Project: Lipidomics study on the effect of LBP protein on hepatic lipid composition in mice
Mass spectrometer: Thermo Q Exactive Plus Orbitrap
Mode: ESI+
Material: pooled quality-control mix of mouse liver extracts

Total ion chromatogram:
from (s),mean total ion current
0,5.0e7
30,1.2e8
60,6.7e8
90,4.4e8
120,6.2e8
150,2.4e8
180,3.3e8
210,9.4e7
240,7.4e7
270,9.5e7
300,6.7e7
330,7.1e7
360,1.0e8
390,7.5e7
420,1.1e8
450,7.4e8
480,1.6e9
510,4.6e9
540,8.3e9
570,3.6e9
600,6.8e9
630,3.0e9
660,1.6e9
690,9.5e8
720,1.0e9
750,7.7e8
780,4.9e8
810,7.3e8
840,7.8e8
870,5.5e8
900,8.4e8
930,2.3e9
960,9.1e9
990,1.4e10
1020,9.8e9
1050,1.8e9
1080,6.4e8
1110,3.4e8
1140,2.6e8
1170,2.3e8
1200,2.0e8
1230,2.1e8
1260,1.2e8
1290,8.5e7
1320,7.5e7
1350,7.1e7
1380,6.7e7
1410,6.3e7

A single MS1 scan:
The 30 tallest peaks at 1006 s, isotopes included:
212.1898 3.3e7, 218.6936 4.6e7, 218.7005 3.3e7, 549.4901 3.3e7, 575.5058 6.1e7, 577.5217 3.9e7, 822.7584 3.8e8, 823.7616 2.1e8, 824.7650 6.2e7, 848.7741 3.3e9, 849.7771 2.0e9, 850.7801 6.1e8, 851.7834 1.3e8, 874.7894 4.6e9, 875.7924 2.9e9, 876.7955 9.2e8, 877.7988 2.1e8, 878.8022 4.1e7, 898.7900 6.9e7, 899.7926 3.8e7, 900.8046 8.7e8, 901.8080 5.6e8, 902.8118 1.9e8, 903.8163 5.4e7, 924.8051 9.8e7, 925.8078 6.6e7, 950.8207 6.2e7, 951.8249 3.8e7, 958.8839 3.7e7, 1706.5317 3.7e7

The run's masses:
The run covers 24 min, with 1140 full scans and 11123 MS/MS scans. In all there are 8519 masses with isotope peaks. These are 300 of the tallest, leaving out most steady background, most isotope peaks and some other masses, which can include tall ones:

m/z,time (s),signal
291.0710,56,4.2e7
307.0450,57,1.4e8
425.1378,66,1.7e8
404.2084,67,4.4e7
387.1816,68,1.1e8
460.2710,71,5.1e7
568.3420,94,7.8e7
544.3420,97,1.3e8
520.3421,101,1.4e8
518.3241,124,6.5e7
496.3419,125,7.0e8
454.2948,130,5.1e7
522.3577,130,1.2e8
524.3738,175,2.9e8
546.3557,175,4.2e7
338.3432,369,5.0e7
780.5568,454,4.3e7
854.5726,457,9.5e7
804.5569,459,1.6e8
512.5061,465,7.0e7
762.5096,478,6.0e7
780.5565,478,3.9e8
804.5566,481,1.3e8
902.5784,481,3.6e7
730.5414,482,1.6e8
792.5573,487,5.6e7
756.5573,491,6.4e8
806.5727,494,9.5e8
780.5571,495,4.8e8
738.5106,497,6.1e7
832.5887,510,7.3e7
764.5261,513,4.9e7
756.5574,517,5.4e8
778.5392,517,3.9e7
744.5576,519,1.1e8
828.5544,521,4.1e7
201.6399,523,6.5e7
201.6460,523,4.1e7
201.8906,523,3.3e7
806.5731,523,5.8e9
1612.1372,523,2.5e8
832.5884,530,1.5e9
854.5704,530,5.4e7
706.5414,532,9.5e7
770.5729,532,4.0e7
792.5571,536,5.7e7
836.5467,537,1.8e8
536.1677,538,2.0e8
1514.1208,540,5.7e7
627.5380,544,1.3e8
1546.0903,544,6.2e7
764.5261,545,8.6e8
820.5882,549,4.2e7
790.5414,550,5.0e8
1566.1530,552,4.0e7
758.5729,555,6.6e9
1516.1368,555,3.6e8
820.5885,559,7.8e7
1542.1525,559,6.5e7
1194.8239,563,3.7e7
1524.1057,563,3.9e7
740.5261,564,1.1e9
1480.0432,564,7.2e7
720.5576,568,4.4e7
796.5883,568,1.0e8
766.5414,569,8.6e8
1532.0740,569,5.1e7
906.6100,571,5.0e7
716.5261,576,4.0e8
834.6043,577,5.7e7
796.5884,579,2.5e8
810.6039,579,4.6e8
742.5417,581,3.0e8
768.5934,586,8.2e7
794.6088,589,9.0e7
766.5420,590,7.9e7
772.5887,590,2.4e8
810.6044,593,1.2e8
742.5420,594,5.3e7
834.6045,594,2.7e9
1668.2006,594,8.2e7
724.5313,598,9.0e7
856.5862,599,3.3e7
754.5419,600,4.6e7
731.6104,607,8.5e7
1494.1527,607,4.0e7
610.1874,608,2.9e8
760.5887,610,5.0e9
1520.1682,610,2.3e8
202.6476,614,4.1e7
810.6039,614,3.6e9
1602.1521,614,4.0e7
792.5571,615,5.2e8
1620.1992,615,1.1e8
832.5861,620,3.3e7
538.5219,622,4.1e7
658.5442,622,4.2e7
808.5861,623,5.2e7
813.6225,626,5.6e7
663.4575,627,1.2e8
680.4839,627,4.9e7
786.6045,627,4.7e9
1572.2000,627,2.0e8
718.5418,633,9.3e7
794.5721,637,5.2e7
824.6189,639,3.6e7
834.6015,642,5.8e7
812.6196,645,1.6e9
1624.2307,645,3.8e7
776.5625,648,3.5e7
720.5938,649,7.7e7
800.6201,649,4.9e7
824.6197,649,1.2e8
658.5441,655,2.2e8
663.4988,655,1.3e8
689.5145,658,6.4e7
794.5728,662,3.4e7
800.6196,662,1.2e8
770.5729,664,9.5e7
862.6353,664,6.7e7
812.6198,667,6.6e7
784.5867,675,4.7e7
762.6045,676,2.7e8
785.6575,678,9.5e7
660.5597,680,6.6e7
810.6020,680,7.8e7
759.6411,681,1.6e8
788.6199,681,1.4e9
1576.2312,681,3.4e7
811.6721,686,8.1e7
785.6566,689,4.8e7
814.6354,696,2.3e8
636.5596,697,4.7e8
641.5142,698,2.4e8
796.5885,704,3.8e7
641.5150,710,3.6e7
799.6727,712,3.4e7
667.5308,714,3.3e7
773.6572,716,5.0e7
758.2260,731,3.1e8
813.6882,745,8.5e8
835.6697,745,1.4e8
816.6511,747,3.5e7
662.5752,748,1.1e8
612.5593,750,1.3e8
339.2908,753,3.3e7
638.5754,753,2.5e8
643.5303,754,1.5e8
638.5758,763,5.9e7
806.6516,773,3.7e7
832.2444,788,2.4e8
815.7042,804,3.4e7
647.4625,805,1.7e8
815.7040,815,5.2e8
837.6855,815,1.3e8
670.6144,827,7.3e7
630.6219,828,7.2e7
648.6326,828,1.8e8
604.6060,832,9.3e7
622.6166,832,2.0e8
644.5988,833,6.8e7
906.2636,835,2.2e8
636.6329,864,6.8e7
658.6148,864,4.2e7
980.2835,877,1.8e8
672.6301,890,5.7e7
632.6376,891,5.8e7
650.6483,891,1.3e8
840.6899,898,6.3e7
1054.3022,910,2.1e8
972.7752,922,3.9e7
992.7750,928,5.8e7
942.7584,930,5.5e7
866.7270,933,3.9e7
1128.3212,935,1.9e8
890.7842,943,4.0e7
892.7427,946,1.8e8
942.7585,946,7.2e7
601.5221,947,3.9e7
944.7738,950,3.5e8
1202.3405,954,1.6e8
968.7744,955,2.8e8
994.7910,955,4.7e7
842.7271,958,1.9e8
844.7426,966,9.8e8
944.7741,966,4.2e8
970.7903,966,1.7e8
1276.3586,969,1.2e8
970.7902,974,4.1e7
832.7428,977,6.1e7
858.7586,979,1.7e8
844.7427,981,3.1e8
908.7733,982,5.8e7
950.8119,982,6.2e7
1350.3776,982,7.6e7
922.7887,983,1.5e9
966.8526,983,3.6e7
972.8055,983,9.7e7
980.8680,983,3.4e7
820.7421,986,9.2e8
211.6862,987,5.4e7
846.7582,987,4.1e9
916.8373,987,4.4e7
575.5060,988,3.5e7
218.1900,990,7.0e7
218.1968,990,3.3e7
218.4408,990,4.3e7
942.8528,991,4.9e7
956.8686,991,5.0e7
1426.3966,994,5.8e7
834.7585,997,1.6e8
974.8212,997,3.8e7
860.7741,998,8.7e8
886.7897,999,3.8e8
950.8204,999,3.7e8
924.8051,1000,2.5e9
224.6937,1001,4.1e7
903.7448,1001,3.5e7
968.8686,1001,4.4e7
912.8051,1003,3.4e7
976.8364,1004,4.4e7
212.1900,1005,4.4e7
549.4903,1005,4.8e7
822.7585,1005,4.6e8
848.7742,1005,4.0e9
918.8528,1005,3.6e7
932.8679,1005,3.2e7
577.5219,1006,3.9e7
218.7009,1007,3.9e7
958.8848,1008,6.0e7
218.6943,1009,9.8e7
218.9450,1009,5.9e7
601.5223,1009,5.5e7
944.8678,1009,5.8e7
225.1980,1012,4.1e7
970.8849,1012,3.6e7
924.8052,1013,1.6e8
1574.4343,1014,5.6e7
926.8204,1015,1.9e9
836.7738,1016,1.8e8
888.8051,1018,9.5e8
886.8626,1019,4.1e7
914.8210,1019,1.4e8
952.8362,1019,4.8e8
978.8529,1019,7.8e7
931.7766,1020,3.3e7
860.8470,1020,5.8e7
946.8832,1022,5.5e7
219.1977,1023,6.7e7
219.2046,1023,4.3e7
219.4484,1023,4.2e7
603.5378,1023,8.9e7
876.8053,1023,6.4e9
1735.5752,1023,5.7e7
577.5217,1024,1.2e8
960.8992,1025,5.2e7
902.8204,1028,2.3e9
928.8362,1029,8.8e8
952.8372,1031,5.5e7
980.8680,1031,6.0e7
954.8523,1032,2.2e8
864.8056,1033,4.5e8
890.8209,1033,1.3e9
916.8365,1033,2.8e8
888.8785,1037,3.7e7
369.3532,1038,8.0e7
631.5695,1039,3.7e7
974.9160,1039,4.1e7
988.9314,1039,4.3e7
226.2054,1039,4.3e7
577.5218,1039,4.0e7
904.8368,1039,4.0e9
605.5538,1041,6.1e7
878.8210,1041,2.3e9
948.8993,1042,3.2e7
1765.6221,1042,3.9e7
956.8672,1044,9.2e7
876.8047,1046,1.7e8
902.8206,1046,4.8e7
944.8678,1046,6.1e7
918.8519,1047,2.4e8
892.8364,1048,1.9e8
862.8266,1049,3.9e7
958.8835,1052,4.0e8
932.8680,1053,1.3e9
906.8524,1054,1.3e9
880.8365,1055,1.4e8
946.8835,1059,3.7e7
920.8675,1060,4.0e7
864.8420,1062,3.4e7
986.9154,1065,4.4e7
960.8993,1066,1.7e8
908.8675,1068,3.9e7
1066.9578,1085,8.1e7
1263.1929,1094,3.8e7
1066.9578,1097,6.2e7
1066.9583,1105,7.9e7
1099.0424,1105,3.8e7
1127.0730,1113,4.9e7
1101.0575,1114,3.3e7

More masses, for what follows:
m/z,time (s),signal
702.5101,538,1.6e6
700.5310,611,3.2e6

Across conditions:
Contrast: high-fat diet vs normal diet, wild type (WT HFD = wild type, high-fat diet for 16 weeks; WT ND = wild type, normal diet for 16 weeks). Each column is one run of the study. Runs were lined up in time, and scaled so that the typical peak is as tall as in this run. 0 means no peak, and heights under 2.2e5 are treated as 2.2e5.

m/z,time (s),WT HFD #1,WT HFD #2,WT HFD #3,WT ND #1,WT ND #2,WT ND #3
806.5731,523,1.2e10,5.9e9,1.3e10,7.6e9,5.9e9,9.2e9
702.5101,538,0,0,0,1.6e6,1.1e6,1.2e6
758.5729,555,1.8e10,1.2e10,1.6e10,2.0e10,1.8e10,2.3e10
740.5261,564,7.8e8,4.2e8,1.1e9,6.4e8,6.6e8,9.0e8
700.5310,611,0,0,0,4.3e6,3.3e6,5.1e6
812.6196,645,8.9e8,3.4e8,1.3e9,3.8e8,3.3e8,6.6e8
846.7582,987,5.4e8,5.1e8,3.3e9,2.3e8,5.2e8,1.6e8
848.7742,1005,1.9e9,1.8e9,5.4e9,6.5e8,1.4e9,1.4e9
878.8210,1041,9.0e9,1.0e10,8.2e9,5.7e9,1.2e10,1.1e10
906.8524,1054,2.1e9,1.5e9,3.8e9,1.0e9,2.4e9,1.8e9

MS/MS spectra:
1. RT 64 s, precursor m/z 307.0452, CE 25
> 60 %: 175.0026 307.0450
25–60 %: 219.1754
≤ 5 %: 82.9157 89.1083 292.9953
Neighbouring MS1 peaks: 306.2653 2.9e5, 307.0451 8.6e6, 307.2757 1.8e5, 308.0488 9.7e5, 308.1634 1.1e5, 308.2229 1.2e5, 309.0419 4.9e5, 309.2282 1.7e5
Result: Likely Inosine, O=c1nc[nH]c2c1ncn2C1OC(CO)C(O)C1O (C10H12N4O5, [M+K]+). Another ion of the same compound would help confirm this. Confidence 0.81.
Annotated peaks: 307.0450 = C10H12KN4O5+ precursor | 175.0026 = C5H4KN4O+ (loss of C5H8O4)

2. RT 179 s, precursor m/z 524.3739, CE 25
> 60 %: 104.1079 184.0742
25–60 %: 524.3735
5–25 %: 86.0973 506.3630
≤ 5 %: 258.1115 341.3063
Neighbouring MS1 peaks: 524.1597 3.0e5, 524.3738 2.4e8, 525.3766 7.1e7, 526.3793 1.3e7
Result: Lipid: LPC 18:0 (C26H54NO7P, [M+H]+). The spectrum gives chain length, not branching or attachment site.
Annotated peaks: 524.3735 = C26H55NO7P+ precursor | 506.3630 = C26H53NO6P+ (loss of H2O) | 184.0742 = C5H15NO4P+ | 104.1079 = C5H14NO+ | 86.0973 = C5H12N+

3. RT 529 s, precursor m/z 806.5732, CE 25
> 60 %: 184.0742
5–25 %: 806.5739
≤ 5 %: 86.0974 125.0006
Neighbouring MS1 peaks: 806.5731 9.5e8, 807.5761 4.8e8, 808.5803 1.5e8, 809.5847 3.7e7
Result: [M+H]+ of PC 38:6, C46H80NO8P. Confidence 0.97.
Annotated peaks: 806.5739 = C46H81NO8P+ precursor | 184.0742 = C5H15NO4P+ | 86.0974 = C5H12N+

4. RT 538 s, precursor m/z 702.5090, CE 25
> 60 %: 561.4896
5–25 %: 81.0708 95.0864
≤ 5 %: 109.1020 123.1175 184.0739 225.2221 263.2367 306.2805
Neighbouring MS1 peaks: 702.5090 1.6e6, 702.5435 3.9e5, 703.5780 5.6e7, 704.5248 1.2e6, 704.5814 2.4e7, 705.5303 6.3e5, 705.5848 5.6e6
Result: Level 3: PE 33:2 | C38H72NO8P | [M+H]+.
Annotated peaks: 95.0864 = C7H11+ | 81.0708 = C6H9+

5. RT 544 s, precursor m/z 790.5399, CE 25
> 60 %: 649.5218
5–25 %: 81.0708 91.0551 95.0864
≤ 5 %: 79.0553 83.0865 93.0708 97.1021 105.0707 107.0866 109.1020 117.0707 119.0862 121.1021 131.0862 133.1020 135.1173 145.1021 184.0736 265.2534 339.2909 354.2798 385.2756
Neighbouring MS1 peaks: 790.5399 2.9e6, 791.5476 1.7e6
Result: Fragments are those of a phosphatidylethanolamine. Mass fits PE 40:7, C45H76NO8P, as [M+H]+.
Annotated peaks: 339.2909 = C21H39O3+ | 95.0864 = C7H11+ | 93.0708 = C7H9+ | 91.0551 = C7H7+ | 81.0708 = C6H9+

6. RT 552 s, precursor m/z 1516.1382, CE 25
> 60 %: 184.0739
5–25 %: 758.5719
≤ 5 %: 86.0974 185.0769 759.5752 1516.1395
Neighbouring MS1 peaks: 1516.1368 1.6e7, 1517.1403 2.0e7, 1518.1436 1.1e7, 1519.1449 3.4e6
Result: [2M+H]+ of PC 34:2, C42H80NO8P. Another ion of the same compound would help confirm this. Confidence 0.92.
Annotated peaks: 1516.1395 = C84H161N2O16P2+ precursor | 86.0974 = C5H12N+

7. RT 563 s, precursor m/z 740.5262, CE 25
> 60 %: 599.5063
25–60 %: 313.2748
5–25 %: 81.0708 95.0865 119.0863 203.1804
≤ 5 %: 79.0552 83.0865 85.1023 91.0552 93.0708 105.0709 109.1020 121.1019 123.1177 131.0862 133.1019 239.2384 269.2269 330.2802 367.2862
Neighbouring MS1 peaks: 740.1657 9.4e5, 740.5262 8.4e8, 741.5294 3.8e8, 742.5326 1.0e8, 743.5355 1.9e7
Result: PE 36:4, C41H74NO8P, [M+H]+; phosphatidylethanolamine by its class-specific fragments.
Annotated peaks: 599.5063 = C39H67O4+ (loss of C2H8NO4P) | 239.2384 = C16H31O+ | 203.1804 = C15H23+ | 119.0863 = C9H11+ | 109.1020 = C8H13+ | 95.0865 = C7H11+ | 91.0552 = C7H7+ | 85.1023 = C6H13+ | 81.0708 = C6H9+

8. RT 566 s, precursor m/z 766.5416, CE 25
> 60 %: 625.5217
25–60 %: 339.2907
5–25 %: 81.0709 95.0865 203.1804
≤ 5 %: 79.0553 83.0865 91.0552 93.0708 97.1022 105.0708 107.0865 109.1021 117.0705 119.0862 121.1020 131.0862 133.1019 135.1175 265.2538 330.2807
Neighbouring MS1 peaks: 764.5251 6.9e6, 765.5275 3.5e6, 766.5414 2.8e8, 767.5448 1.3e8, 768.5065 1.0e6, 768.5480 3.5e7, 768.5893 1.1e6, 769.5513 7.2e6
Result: phosphatidylethanolamine; PE 38:5; C43H76NO8P; [M+H]+.
Annotated peaks: 203.1804 = C15H23+ | 119.0862 = C9H11+ | 109.1021 = C8H13+ | 95.0865 = C7H11+ | 91.0552 = C7H7+ | 81.0709 = C6H9+

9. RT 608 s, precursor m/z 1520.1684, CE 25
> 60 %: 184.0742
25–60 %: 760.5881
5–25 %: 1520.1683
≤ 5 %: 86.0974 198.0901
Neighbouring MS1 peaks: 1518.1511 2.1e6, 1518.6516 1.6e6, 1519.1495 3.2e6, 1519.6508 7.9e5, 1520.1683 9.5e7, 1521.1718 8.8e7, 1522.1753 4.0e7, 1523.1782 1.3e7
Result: Likely the lipid PC 34:1 (C42H82NO8P, [2M+H]+). Another ion of the same compound would help confirm this. Confidence 0.87.
Annotated peaks: 1520.1683 = C84H165N2O16P2+ precursor | 184.0742 = C5H15NO4P+

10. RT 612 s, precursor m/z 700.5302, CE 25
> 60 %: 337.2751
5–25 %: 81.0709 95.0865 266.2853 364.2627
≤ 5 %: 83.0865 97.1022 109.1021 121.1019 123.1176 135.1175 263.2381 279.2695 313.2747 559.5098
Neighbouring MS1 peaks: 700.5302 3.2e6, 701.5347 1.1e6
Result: PE O-34:3, C39H74NO7P, [M+H]+ (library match).
Annotated peaks: 364.2627 = C22H36O4+• | 263.2381 = C18H31O+ | 135.1175 = C10H15+ | 123.1176 = C9H15+ | 121.1019 = C9H13+ | 109.1021 = C8H13+ | 97.1022 = C7H13+ | 95.0865 = C7H11+

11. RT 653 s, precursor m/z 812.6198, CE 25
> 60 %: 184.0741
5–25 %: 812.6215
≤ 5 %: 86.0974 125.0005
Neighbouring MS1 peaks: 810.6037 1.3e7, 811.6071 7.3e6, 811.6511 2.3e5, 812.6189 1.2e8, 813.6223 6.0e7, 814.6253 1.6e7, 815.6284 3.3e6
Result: [M+H]+ of PC 38:3, C46H86NO8P. Confidence 0.97.
Annotated peaks: 812.6215 = C46H87NO8P+ precursor | 184.0741 = C5H15NO4P+ | 86.0974 = C5H12N+

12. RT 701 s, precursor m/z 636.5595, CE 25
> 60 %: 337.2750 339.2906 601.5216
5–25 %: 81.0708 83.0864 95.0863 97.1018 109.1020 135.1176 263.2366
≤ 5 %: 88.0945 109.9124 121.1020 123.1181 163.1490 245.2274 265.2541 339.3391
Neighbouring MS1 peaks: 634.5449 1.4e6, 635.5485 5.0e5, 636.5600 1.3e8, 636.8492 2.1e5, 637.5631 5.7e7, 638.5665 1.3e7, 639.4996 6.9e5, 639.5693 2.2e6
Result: The fragments point to diacylglycerol: DG 18:1_18:2, C39H70O5, [M+NH4]+.
Annotated peaks: 135.1176 = C10H15+ | 123.1181 = C9H15+ | 109.1020 = C8H13+ | 97.1018 = C7H13+ | 95.0863 = C7H11+ | 83.0864 = C6H11+ | 81.0708 = C6H9+

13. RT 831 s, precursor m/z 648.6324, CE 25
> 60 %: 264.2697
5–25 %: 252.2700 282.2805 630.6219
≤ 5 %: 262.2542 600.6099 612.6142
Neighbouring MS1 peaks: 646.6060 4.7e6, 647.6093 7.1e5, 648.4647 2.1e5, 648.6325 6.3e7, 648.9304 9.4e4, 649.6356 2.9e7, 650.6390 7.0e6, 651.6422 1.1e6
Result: ceramide; Cer 18:1;O2/24:1; C42H81NO3; [M+H]+.
Annotated peaks: 630.6219 = C42H80NO2+ (loss of H2O) | 612.6142 = C42H78NO+ (loss of 2 H2O) | 282.2805 = C18H36NO+ | 252.2700 = C17H34N+

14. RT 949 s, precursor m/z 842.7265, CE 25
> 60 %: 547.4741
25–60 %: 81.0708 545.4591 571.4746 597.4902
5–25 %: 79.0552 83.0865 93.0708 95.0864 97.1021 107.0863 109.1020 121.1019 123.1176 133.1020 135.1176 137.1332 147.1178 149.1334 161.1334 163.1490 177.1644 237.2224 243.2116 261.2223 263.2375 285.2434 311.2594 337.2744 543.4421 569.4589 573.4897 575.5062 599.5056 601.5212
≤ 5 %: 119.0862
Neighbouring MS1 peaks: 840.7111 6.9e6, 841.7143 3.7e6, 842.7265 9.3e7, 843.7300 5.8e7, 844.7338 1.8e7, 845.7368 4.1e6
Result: Level 3: TG 50:5 | C53H92O6 | [M+NH4]+. Only the total of carbons and double bonds is known.
Annotated peaks: 575.5062 = C37H67O4+ | 571.4746 = C37H63O4+ | 545.4591 = C35H61O4+ | 311.2594 = C19H35O3+ | 237.2224 = C16H29O+ | 177.1644 = C13H21+ | 163.1490 = C12H19+ | 161.1334 = C12H17+ | 149.1334 = C11H17+ | 147.1178 = C11H15+ | 137.1332 = C10H17+ | 135.1176 = C10H15+ | 133.1020 = C10H13+ | 123.1176 = C9H15+ | 121.1019 = C9H13+ | 119.0862 = C9H11+ | 109.1020 = C8H13+ | 107.0863 = C8H11+ | 97.1021 = C7H13+ | 95.0864 = C7H11+ | 93.0708 = C7H9+ | 83.0865 = C6H11+ | 81.0708 = C6H9+ | 79.0552 = C6H7+

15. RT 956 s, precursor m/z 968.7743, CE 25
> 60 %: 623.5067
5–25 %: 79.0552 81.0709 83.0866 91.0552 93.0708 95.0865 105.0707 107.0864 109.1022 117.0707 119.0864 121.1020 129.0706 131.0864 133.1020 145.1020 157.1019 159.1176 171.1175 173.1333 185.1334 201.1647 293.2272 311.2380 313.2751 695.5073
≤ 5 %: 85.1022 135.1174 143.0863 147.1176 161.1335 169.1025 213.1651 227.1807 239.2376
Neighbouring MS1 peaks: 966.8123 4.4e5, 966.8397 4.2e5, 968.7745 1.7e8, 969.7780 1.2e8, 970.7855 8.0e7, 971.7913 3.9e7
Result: triacylglycerol; TG 60:12; C63H98O6; [M+NH4]+.
Annotated peaks: 695.5073 = C47H67O4+ | 623.5067 = C41H67O4+ | 313.2751 = C19H37O3+ | 213.1651 = C16H21+ | 201.1647 = C15H21+ | 185.1334 = C14H17+ | 173.1333 = C13H17+ | 171.1175 = C13H15+ | 169.1025 = C13H13+ | 161.1335 = C12H17+ | 159.1176 = C12H15+ | 157.1019 = C12H13+ | 147.1176 = C11H15+ | 145.1020 = C11H13+ | 143.0863 = C11H11+ | 135.1174 = C10H15+ | 133.1020 = C10H13+ | 131.0864 = C10H11+ | 129.0706 = C10H9+ | 121.1020 = C9H13+ | 119.0864 = C9H11+ | 117.0707 = C9H9+ | 109.1022 = C8H13+ | 107.0864 = C8H11+ | 105.0707 = C8H9+ | 95.0865 = C7H11+ | 93.0708 = C7H9+ | 91.0552 = C7H7+ | 85.1022 = C6H13+ | 83.0866 = C6H11+ | 81.0709 = C6H9+ | 79.0552 = C6H7+

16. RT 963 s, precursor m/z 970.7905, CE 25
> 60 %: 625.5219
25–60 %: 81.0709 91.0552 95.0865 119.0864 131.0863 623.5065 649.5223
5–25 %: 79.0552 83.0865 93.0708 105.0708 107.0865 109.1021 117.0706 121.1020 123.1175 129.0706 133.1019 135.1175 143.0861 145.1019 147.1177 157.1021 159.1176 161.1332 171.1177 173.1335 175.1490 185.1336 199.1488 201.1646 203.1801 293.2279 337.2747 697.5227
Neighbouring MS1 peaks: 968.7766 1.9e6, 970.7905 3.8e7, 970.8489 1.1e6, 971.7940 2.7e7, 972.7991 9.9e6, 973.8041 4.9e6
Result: Lipid: TG 60:11 (C63H100O6, [M+NH4]+).
Annotated peaks: 697.5227 = C47H69O4+ | 649.5223 = C43H69O4+ | 625.5219 = C41H69O4+ | 623.5065 = C41H67O4+ | 293.2279 = C22H29+ | 201.1646 = C15H21+ | 185.1336 = C14H17+ | 175.1490 = C13H19+ | 173.1335 = C13H17+ | 171.1177 = C13H15+ | 161.1332 = C12H17+ | 159.1176 = C12H15+ | 157.1021 = C12H13+ | 147.1177 = C11H15+ | 145.1019 = C11H13+ | 143.0861 = C11H11+ | 135.1175 = C10H15+ | 133.1019 = C10H13+ | 131.0863 = C10H11+ | 129.0706 = C10H9+ | 123.1175 = C9H15+ | 121.1020 = C9H13+ | 119.0864 = C9H11+ | 117.0706 = C9H9+ | 109.1021 = C8H13+ | 107.0865 = C8H11+ | 105.0708 = C8H9+ | 95.0865 = C7H11+ | 93.0708 = C7H9+ | 91.0552 = C7H7+ | 83.0865 = C6H11+ | 81.0709 = C6H9+ | 79.0552 = C6H7+

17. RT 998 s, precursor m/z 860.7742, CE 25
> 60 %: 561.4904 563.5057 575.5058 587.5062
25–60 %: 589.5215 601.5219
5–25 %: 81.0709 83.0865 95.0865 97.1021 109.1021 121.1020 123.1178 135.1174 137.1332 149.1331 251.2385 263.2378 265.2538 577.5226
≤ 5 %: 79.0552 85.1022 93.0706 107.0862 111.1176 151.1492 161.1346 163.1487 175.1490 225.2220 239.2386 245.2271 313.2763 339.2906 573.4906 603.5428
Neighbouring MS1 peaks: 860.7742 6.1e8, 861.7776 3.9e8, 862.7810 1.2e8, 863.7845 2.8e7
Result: Level 3: TG 51:3 | C54H98O6 | [M+NH4]+.
Annotated peaks: 601.5219 = C39H69O4+ | 587.5062 = C38H67O4+ | 577.5226 = C37H69O4+ | 573.4906 = C37H65O4+ | 561.4904 = C36H65O4+ | 265.2538 = C18H33O+ | 251.2385 = C17H31O+ | 239.2386 = C16H31O+ | 149.1331 = C11H17+ | 137.1332 = C10H17+ | 135.1174 = C10H15+ | 123.1178 = C9H15+ | 121.1020 = C9H13+ | 111.1176 = C8H15+ | 109.1021 = C8H13+ | 97.1021 = C7H13+ | 95.0865 = C7H11+ | 83.0865 = C6H11+ | 81.0709 = C6H9+

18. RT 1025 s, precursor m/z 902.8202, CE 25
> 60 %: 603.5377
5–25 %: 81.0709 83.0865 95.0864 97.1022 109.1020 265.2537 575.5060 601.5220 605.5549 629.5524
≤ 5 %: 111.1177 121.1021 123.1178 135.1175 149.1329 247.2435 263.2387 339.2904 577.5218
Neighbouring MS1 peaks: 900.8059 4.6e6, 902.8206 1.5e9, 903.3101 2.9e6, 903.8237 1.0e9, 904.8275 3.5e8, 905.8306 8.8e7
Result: [M+NH4]+ of TG 54:3, C57H104O6 (rule-based lipid annotation).
Annotated peaks: 605.5549 = C39H73O4+ | 603.5377 = C39H71O4+ | 601.5220 = C39H69O4+ | 577.5218 = C37H69O4+ | 575.5060 = C37H67O4+ | 135.1175 = C10H15+ | 121.1021 = C9H13+ | 109.1020 = C8H13+ | 97.1022 = C7H13+ | 95.0864 = C7H11+ | 83.0865 = C6H11+ | 81.0709 = C6H9+

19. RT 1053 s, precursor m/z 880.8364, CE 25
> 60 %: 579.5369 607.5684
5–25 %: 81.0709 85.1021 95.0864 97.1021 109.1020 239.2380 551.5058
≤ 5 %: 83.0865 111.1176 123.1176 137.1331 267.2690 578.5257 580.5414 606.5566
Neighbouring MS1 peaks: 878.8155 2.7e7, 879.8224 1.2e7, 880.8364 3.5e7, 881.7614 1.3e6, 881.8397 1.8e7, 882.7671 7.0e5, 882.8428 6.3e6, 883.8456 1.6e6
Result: Level 3: TG 52:0 | C55H106O6 | [M+NH4]+.
Annotated peaks: 551.5058 = C35H67O4+ | 239.2380 = C16H31O+ | 109.1020 = C8H13+ | 97.1021 = C7H13+ | 95.0864 = C7H11+ | 85.1021 = C6H13+ | 83.0865 = C6H11+ | 81.0709 = C6H9+

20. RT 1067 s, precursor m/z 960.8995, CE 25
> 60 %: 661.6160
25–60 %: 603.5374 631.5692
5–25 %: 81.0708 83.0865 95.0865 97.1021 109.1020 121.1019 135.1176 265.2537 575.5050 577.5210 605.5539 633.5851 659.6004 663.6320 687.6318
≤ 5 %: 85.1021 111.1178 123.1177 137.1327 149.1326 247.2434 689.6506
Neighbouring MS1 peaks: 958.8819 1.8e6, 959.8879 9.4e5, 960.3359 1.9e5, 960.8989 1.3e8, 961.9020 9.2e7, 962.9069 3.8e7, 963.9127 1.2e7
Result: [M+NH4]+ of TG 58:2, C61H114O6 (rule-based lipid annotation).
Annotated peaks: 687.6318 = C45H83O4+ | 663.6320 = C43H83O4+ | 661.6160 = C43H81O4+ | 659.6004 = C43H79O4+ | 633.5851 = C41H77O4+ | 631.5692 = C41H75O4+ | 605.5539 = C39H73O4+ | 603.5374 = C39H71O4+ | 135.1176 = C10H15+ | 121.1019 = C9H13+ | 111.1178 = C8H15+ | 109.1020 = C8H13+ | 97.1021 = C7H13+ | 95.0865 = C7H11+ | 83.0865 = C6H11+ | 81.0708 = C6H9+

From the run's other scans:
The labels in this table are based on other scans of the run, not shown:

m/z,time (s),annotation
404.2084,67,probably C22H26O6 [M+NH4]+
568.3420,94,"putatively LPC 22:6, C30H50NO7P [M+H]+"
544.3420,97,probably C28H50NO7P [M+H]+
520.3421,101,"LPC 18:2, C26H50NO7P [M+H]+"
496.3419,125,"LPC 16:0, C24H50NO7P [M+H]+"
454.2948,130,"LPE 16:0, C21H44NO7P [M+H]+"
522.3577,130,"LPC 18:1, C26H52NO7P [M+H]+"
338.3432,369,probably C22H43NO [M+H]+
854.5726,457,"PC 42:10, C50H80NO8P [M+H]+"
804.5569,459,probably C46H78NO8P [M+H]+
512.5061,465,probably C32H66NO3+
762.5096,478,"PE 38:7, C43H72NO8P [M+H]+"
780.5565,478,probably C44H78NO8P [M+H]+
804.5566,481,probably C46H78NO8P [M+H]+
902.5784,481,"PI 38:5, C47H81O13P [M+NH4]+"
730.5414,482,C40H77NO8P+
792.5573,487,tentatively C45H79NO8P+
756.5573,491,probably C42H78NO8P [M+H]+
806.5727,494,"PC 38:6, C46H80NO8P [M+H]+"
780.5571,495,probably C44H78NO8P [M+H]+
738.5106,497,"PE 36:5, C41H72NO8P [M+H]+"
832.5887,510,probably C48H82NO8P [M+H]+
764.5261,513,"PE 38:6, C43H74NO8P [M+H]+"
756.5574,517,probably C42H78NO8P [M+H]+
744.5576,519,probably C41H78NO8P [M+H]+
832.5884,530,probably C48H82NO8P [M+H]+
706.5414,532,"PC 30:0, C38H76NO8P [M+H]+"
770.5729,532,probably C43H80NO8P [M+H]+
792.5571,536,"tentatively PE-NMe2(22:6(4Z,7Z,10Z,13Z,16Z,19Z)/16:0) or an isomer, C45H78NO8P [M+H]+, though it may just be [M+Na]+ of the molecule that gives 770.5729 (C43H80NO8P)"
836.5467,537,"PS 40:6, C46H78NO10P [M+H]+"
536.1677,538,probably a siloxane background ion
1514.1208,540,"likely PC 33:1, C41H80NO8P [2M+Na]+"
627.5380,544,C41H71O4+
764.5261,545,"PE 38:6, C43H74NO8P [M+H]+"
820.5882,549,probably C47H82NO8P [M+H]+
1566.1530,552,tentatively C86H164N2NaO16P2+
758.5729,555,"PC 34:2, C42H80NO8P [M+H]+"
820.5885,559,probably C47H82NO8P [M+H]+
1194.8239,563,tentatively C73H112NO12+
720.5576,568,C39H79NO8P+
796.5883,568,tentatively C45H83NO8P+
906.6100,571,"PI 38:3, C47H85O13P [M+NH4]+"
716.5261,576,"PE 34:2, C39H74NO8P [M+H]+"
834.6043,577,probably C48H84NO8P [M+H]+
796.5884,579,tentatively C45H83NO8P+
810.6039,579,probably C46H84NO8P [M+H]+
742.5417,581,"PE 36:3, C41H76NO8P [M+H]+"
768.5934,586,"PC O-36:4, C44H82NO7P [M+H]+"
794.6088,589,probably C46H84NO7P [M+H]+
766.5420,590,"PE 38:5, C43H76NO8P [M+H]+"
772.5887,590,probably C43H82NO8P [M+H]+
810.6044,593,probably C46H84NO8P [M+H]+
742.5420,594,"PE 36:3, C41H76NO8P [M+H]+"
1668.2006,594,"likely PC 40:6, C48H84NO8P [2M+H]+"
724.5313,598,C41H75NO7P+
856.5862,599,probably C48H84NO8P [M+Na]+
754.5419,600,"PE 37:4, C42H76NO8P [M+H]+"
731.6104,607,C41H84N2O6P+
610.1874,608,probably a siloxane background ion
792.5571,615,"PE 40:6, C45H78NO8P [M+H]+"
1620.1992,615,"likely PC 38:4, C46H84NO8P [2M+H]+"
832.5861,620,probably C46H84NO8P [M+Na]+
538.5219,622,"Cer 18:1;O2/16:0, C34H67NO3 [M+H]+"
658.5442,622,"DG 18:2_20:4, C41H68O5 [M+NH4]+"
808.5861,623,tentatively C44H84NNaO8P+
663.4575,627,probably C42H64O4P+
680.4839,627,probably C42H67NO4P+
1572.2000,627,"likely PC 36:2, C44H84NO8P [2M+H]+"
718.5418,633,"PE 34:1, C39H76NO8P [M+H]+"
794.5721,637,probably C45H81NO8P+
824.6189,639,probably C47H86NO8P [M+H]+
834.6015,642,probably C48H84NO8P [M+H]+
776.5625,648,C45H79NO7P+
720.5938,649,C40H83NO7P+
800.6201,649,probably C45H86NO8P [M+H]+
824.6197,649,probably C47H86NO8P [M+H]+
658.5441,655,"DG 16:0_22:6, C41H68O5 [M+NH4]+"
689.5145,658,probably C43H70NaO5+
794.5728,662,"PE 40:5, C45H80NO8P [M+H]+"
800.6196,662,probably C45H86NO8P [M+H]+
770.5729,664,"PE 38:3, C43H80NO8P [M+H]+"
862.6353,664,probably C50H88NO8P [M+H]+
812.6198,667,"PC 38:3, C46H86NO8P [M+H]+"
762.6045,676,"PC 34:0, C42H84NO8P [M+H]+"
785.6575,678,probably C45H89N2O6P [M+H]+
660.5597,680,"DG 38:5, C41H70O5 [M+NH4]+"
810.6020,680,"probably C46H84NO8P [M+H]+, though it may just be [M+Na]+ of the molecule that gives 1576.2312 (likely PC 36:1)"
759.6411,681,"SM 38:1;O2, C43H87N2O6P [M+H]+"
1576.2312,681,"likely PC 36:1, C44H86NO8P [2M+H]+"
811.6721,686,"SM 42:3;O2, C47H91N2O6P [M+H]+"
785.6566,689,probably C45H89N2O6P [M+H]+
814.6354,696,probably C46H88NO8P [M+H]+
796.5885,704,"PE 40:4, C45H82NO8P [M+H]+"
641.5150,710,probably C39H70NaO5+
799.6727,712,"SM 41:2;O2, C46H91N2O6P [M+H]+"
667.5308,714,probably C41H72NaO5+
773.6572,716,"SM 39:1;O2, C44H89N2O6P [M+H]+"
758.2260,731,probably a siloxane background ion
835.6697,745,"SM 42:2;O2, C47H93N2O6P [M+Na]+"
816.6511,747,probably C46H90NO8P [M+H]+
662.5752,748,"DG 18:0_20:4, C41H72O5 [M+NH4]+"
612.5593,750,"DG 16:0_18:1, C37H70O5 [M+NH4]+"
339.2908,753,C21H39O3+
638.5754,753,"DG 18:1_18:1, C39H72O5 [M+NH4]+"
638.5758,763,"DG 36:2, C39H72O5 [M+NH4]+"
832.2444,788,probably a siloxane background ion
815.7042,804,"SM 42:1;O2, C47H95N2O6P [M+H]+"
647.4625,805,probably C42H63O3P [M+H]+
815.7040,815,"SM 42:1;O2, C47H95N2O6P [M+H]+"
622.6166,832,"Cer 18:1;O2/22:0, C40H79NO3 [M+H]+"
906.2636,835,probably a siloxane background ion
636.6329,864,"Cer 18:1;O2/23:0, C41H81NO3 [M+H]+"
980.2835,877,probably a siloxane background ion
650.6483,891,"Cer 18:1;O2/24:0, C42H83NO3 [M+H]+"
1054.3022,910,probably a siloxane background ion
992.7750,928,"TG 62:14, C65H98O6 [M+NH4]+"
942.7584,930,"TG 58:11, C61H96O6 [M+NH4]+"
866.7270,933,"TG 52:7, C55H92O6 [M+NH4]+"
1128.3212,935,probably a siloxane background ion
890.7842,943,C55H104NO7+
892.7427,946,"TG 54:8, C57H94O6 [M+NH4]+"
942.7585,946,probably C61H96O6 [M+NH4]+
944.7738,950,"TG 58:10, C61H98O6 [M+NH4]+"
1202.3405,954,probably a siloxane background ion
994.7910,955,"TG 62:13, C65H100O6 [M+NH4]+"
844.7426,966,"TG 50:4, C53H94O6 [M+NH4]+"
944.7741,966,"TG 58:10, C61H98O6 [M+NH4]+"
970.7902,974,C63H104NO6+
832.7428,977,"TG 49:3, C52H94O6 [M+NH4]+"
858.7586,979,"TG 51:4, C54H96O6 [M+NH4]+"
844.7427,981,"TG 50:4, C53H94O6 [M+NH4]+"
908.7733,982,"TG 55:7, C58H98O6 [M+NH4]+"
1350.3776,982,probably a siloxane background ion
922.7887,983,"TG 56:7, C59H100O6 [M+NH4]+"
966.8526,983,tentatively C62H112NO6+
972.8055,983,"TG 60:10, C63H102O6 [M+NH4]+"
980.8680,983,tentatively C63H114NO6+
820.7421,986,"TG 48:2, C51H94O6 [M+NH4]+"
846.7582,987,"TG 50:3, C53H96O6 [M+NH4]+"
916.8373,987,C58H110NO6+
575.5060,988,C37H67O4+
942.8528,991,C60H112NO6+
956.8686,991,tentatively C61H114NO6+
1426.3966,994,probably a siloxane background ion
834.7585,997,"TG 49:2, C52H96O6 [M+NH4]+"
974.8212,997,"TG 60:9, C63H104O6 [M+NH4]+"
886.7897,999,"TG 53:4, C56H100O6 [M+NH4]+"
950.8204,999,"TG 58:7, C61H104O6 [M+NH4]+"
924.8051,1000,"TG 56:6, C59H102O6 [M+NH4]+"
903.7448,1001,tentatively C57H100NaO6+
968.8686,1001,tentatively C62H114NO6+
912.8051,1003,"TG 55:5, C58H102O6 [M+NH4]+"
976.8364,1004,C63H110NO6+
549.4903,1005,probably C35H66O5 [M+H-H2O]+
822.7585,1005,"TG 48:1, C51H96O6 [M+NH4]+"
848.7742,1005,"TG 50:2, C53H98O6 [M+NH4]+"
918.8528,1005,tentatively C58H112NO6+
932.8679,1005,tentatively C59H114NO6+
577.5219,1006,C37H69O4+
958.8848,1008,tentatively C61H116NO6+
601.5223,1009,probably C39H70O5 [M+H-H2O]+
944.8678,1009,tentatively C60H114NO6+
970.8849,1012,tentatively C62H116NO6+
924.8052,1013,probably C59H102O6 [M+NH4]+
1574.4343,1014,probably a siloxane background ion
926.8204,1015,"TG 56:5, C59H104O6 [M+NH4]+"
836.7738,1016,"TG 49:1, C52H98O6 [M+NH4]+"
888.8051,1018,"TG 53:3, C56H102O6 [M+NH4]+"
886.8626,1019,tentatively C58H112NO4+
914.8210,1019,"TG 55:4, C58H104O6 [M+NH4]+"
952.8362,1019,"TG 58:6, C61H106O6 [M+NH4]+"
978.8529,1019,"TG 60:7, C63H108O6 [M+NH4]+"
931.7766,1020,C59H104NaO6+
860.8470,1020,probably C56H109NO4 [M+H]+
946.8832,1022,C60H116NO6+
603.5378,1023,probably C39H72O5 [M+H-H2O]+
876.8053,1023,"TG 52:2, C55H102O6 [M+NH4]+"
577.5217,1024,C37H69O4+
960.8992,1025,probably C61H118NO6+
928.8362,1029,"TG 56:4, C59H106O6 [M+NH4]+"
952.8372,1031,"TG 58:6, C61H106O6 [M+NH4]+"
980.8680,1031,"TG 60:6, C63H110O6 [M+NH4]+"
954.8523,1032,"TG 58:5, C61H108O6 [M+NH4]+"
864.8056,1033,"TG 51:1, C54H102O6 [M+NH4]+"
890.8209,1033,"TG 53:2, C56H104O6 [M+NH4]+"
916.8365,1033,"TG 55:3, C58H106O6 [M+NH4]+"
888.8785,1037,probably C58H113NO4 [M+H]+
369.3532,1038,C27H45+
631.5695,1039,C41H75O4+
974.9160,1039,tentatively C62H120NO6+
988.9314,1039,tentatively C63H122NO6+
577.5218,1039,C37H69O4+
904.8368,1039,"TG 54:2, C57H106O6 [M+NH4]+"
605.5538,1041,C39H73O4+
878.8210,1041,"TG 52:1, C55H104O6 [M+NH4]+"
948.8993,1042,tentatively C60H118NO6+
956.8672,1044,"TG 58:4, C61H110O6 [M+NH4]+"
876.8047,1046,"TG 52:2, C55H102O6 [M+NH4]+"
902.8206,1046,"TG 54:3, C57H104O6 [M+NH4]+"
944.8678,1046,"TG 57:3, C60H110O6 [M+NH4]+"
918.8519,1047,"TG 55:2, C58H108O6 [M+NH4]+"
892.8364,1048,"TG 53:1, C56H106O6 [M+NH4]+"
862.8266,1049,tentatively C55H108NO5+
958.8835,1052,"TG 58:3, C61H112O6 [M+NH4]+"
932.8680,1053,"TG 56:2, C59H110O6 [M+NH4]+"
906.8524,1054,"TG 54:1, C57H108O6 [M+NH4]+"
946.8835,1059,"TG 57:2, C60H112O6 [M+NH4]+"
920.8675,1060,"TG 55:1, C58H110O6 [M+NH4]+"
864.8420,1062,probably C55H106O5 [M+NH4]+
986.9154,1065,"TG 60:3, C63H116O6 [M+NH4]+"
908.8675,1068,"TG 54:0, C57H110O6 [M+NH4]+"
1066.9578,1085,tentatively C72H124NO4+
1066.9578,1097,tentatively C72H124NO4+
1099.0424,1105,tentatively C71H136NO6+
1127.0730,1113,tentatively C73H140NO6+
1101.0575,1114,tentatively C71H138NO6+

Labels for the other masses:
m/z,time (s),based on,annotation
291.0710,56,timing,probably [M+Na]+ of the molecule that gives 307.0450 (likely Inosine)
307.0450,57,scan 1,"likely Inosine, C10H12N4O5 [M+K]+"
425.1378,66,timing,probably [M+K]+ of the molecule that gives 404.2084 (C22H26O6)
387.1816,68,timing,probably [M+H]+ of the molecule that gives 404.2084 (C22H26O6)
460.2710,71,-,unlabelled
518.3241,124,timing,probably [M+Na]+ of the molecule that gives 496.3419 (LPC 16:0)
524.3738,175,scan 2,"LPC 18:0, C26H54NO7P [M+H]+"
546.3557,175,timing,probably [M+Na]+ of the molecule that gives 524.3738 (LPC 18:0)
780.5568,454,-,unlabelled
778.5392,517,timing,probably [M+Na]+ of the molecule that gives 756.5574 (C42H78NO8P)
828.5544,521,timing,probably [M+Na]+ of the molecule that gives 806.5731 (PC 38:6)
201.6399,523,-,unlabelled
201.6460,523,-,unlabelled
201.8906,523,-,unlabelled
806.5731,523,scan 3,"PC 38:6, C46H80NO8P [M+H]+"
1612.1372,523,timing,probably [2M+H]+ of the molecule that gives 806.5731 (PC 38:6)
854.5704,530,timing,probably [M+Na]+ of the molecule that gives 832.5884 (C48H82NO8P)
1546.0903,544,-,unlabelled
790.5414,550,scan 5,"PE 40:7, C45H76NO8P [M+H]+"
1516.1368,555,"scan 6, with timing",probably [2M+H]+ of the molecule that gives 758.5729 (PC 34:2)
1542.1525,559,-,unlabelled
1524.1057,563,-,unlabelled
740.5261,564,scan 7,"PE 36:4, C41H74NO8P [M+H]+"
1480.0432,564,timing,probably [2M+H]+ of the molecule that gives 740.5261 (PE 36:4)
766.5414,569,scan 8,"PE 38:5, C43H76NO8P [M+H]+"
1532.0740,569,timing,probably [2M+H]+ of the molecule that gives 766.5414 (PE 38:5)
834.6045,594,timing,probably [M+H]+ of the molecule that gives 1668.2006 (likely PC 40:6)
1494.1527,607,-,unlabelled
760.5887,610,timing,probably [M+H]+ of the molecule that gives 1520.1682 (likely PC 34:1)
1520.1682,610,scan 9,"likely PC 34:1, C42H82NO8P [2M+H]+"
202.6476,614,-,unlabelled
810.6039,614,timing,probably [M+H]+ of the molecule that gives 1620.1992 (likely PC 38:4)
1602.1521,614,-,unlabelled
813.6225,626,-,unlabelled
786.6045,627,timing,probably [M+H]+ of the molecule that gives 1572.2000 (likely PC 36:2)
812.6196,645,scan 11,"PC 38:3, C46H86NO8P [M+H]+"
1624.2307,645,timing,probably [2M+H]+ of the molecule that gives 812.6196 (PC 38:3)
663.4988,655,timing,probably [M+Na]+ of the molecule that gives 658.5441 (DG 16:0_22:6)
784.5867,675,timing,probably [M+Na]+ of the molecule that gives 762.6045 (PC 34:0)
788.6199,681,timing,probably [M+H]+ of the molecule that gives 1576.2312 (likely PC 36:1)
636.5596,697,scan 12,"DG 18:1_18:2, C39H70O5 [M+NH4]+"
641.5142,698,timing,probably [M+Na]+ of the molecule that gives 636.5596 (DG 18:1_18:2)
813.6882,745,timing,probably [M+H]+ of the molecule that gives 835.6697 (SM 42:2;O2)
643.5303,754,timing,probably [M+Na]+ of the molecule that gives 638.5754 (DG 18:1_18:1)
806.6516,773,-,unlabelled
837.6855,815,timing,probably [M+Na]+ of the molecule that gives 815.7040 (SM 42:1;O2)
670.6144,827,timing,probably [M+Na]+ of the molecule that gives 648.6326 (Cer 18:1;O2/24:1)
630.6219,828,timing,probably [M+H-H2O]+ of the molecule that gives 648.6326 (Cer 18:1;O2/24:1)
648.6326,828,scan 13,"Cer 18:1;O2/24:1, C42H81NO3 [M+H]+"
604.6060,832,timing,probably [M+H-H2O]+ of the molecule that gives 622.6166 (Cer 18:1;O2/22:0)
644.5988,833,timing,probably [M+Na]+ of the molecule that gives 622.6166 (Cer 18:1;O2/22:0)
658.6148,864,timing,probably [M+Na]+ of the molecule that gives 636.6329 (Cer 18:1;O2/23:0)
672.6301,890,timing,probably [M+Na]+ of the molecule that gives 650.6483 (Cer 18:1;O2/24:0)
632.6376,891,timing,probably [M+H-H2O]+ of the molecule that gives 650.6483 (Cer 18:1;O2/24:0)
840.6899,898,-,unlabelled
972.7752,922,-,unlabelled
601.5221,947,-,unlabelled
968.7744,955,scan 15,"TG 60:12, C63H98O6 [M+NH4]+"
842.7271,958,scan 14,"TG 50:5, C53H92O6 [M+NH4]+"
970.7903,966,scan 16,"TG 60:11, C63H100O6 [M+NH4]+"
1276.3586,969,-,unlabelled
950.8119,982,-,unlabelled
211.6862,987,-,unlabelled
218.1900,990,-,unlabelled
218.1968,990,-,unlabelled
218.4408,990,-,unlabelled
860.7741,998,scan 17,"TG 51:3, C54H98O6 [M+NH4]+"
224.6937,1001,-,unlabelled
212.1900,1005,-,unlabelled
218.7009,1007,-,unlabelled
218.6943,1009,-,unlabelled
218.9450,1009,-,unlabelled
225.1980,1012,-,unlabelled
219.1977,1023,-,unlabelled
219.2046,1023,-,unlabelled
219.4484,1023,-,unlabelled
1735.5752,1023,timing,probably [2M+NH4]+ of the molecule that gives 876.8053 (TG 52:2)
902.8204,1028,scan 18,"TG 54:3, C57H104O6 [M+NH4]+"
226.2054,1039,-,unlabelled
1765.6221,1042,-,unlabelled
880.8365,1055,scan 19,"TG 52:0, C55H106O6 [M+NH4]+"
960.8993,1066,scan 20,"TG 58:2, C61H114O6 [M+NH4]+"
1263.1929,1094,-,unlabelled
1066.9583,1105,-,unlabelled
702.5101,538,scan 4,"PE 33:2, C38H72NO8P [M+H]+"
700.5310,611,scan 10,"putatively PE O-34:3, C39H74NO7P [M+H]+"

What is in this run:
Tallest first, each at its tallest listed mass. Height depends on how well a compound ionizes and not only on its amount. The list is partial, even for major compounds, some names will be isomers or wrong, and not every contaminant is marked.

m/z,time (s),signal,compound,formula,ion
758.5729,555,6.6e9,PC 34:2,C42H80NO8P,[M+H]+
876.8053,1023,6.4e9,TG 52:2,C55H102O6,[M+NH4]+
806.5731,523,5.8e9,PC 38:6,C46H80NO8P,[M+H]+
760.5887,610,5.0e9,likely PC 34:1,C42H82NO8P,probably [M+H]+
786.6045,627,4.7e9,likely PC 36:2,C44H84NO8P,probably [M+H]+
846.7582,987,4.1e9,TG 50:3,C53H96O6,[M+NH4]+
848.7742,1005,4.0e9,TG 50:2,C53H98O6,[M+NH4]+
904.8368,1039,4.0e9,TG 54:2,C57H106O6,[M+NH4]+
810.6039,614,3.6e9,likely PC 38:4,C46H84NO8P,probably [M+H]+
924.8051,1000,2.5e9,TG 56:6,C59H102O6,[M+NH4]+
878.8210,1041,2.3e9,TG 52:1,C55H104O6,[M+NH4]+
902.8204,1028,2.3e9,TG 54:3,C57H104O6,[M+NH4]+
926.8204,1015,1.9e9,TG 56:5,C59H104O6,[M+NH4]+
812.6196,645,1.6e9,PC 38:3,C46H86NO8P,[M+H]+
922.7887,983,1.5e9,TG 56:7,C59H100O6,[M+NH4]+
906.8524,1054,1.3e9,TG 54:1,C57H108O6,[M+NH4]+
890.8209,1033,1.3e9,TG 53:2,C56H104O6,[M+NH4]+
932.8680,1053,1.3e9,TG 56:2,C59H110O6,[M+NH4]+
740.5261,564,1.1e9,PE 36:4,C41H74NO8P,[M+H]+
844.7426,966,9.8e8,TG 50:4,C53H94O6,[M+NH4]+
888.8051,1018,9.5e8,TG 53:3,C56H102O6,[M+NH4]+
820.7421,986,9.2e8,TG 48:2,C51H94O6,[M+NH4]+
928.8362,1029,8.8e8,TG 56:4,C59H106O6,[M+NH4]+
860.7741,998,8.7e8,TG 51:3,C54H98O6,[M+NH4]+
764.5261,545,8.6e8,PE 38:6,C43H74NO8P,[M+H]+
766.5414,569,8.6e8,PE 38:5,C43H76NO8P,[M+H]+
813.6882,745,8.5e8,SM 42:2;O2,C47H93N2O6P,probably [M+H]+
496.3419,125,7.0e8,LPC 16:0,C24H50NO7P,[M+H]+
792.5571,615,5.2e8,PE 40:6,C45H78NO8P,[M+H]+
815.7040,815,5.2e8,SM 42:1;O2,C47H95N2O6P,[M+H]+
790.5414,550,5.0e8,PE 40:7,C45H76NO8P,[M+H]+
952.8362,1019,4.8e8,TG 58:6,C61H106O6,[M+NH4]+
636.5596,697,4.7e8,DG 18:1_18:2,C39H70O5,[M+NH4]+
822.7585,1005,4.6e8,TG 48:1,C51H96O6,[M+NH4]+
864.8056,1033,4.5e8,TG 51:1,C54H102O6,[M+NH4]+
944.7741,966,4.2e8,TG 58:10,C61H98O6,[M+NH4]+
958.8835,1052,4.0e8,TG 58:3,C61H112O6,[M+NH4]+
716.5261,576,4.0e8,PE 34:2,C39H74NO8P,[M+H]+
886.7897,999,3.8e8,TG 53:4,C56H100O6,[M+NH4]+
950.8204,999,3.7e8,TG 58:7,C61H104O6,[M+NH4]+
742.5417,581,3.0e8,PE 36:3,C41H76NO8P,[M+H]+
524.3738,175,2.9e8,LPC 18:0,C26H54NO7P,[M+H]+
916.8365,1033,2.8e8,TG 55:3,C58H106O6,[M+NH4]+
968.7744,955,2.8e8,TG 60:12,C63H98O6,[M+NH4]+
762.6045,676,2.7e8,PC 34:0,C42H84NO8P,[M+H]+
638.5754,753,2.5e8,DG 18:1_18:1,C39H72O5,[M+NH4]+
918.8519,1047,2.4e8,TG 55:2,C58H108O6,[M+NH4]+
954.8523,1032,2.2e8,TG 58:5,C61H108O6,[M+NH4]+
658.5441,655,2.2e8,DG 16:0_22:6,C41H68O5,[M+NH4]+
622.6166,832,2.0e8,Cer 18:1;O2/22:0,C40H79NO3,[M+H]+
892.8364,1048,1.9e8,TG 53:1,C56H106O6,[M+NH4]+
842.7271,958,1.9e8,TG 50:5,C53H92O6,[M+NH4]+
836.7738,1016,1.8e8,TG 49:1,C52H98O6,[M+NH4]+
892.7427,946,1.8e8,TG 54:8,C57H94O6,[M+NH4]+
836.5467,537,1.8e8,PS 40:6,C46H78NO10P,[M+H]+
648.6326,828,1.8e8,Cer 18:1;O2/24:1,C42H81NO3,[M+H]+
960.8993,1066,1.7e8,TG 58:2,C61H114O6,[M+NH4]+
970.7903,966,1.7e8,TG 60:11,C63H100O6,[M+NH4]+
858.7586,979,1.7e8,TG 51:4,C54H96O6,[M+NH4]+
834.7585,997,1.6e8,TG 49:2,C52H96O6,[M+NH4]+
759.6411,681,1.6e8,SM 38:1;O2,C43H87N2O6P,[M+H]+
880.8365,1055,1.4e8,TG 52:0,C55H106O6,[M+NH4]+
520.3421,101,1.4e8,LPC 18:2,C26H50NO7P,[M+H]+
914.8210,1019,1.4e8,TG 55:4,C58H104O6,[M+NH4]+
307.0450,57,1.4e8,likely Inosine,C10H12N4O5,[M+K]+
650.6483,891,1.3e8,Cer 18:1;O2/24:0,C42H83NO3,[M+H]+
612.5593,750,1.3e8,DG 16:0_18:1,C37H70O5,[M+NH4]+
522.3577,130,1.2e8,LPC 18:1,C26H52NO7P,[M+H]+

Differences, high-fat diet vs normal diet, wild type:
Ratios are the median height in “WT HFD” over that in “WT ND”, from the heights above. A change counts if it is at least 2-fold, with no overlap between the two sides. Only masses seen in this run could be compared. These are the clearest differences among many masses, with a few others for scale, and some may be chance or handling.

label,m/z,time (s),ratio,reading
"TG 50:3, C53H96O6 [M+NH4]+",846.7582,987,2.3,not clearly different
"PC 38:3, C46H86NO8P [M+H]+",812.6196,645,2.3,not clearly different
"PC 38:6, C46H80NO8P [M+H]+",806.5731,523,1.6,not clearly different
"TG 50:2, C53H98O6 [M+NH4]+",848.7742,1005,1.4,not clearly different
"PE 36:4, C41H74NO8P [M+H]+",740.5261,564,1.2,not clearly different
"TG 54:1, C57H108O6 [M+NH4]+",906.8524,1054,1.2,not clearly different
"TG 52:1, C55H104O6 [M+NH4]+",878.8210,1041,0.82,not clearly different
"PC 34:2, C42H80NO8P [M+H]+",758.5729,555,0.8,not clearly different
"PE 33:2, C38H72NO8P [M+H]+",702.5101,538,under 0.18,"less in WT HFD, where it was not detected"
"putatively PE O-34:3, C39H74NO7P [M+H]+",700.5310,611,under 0.051,"less in WT HFD, where it was not detected"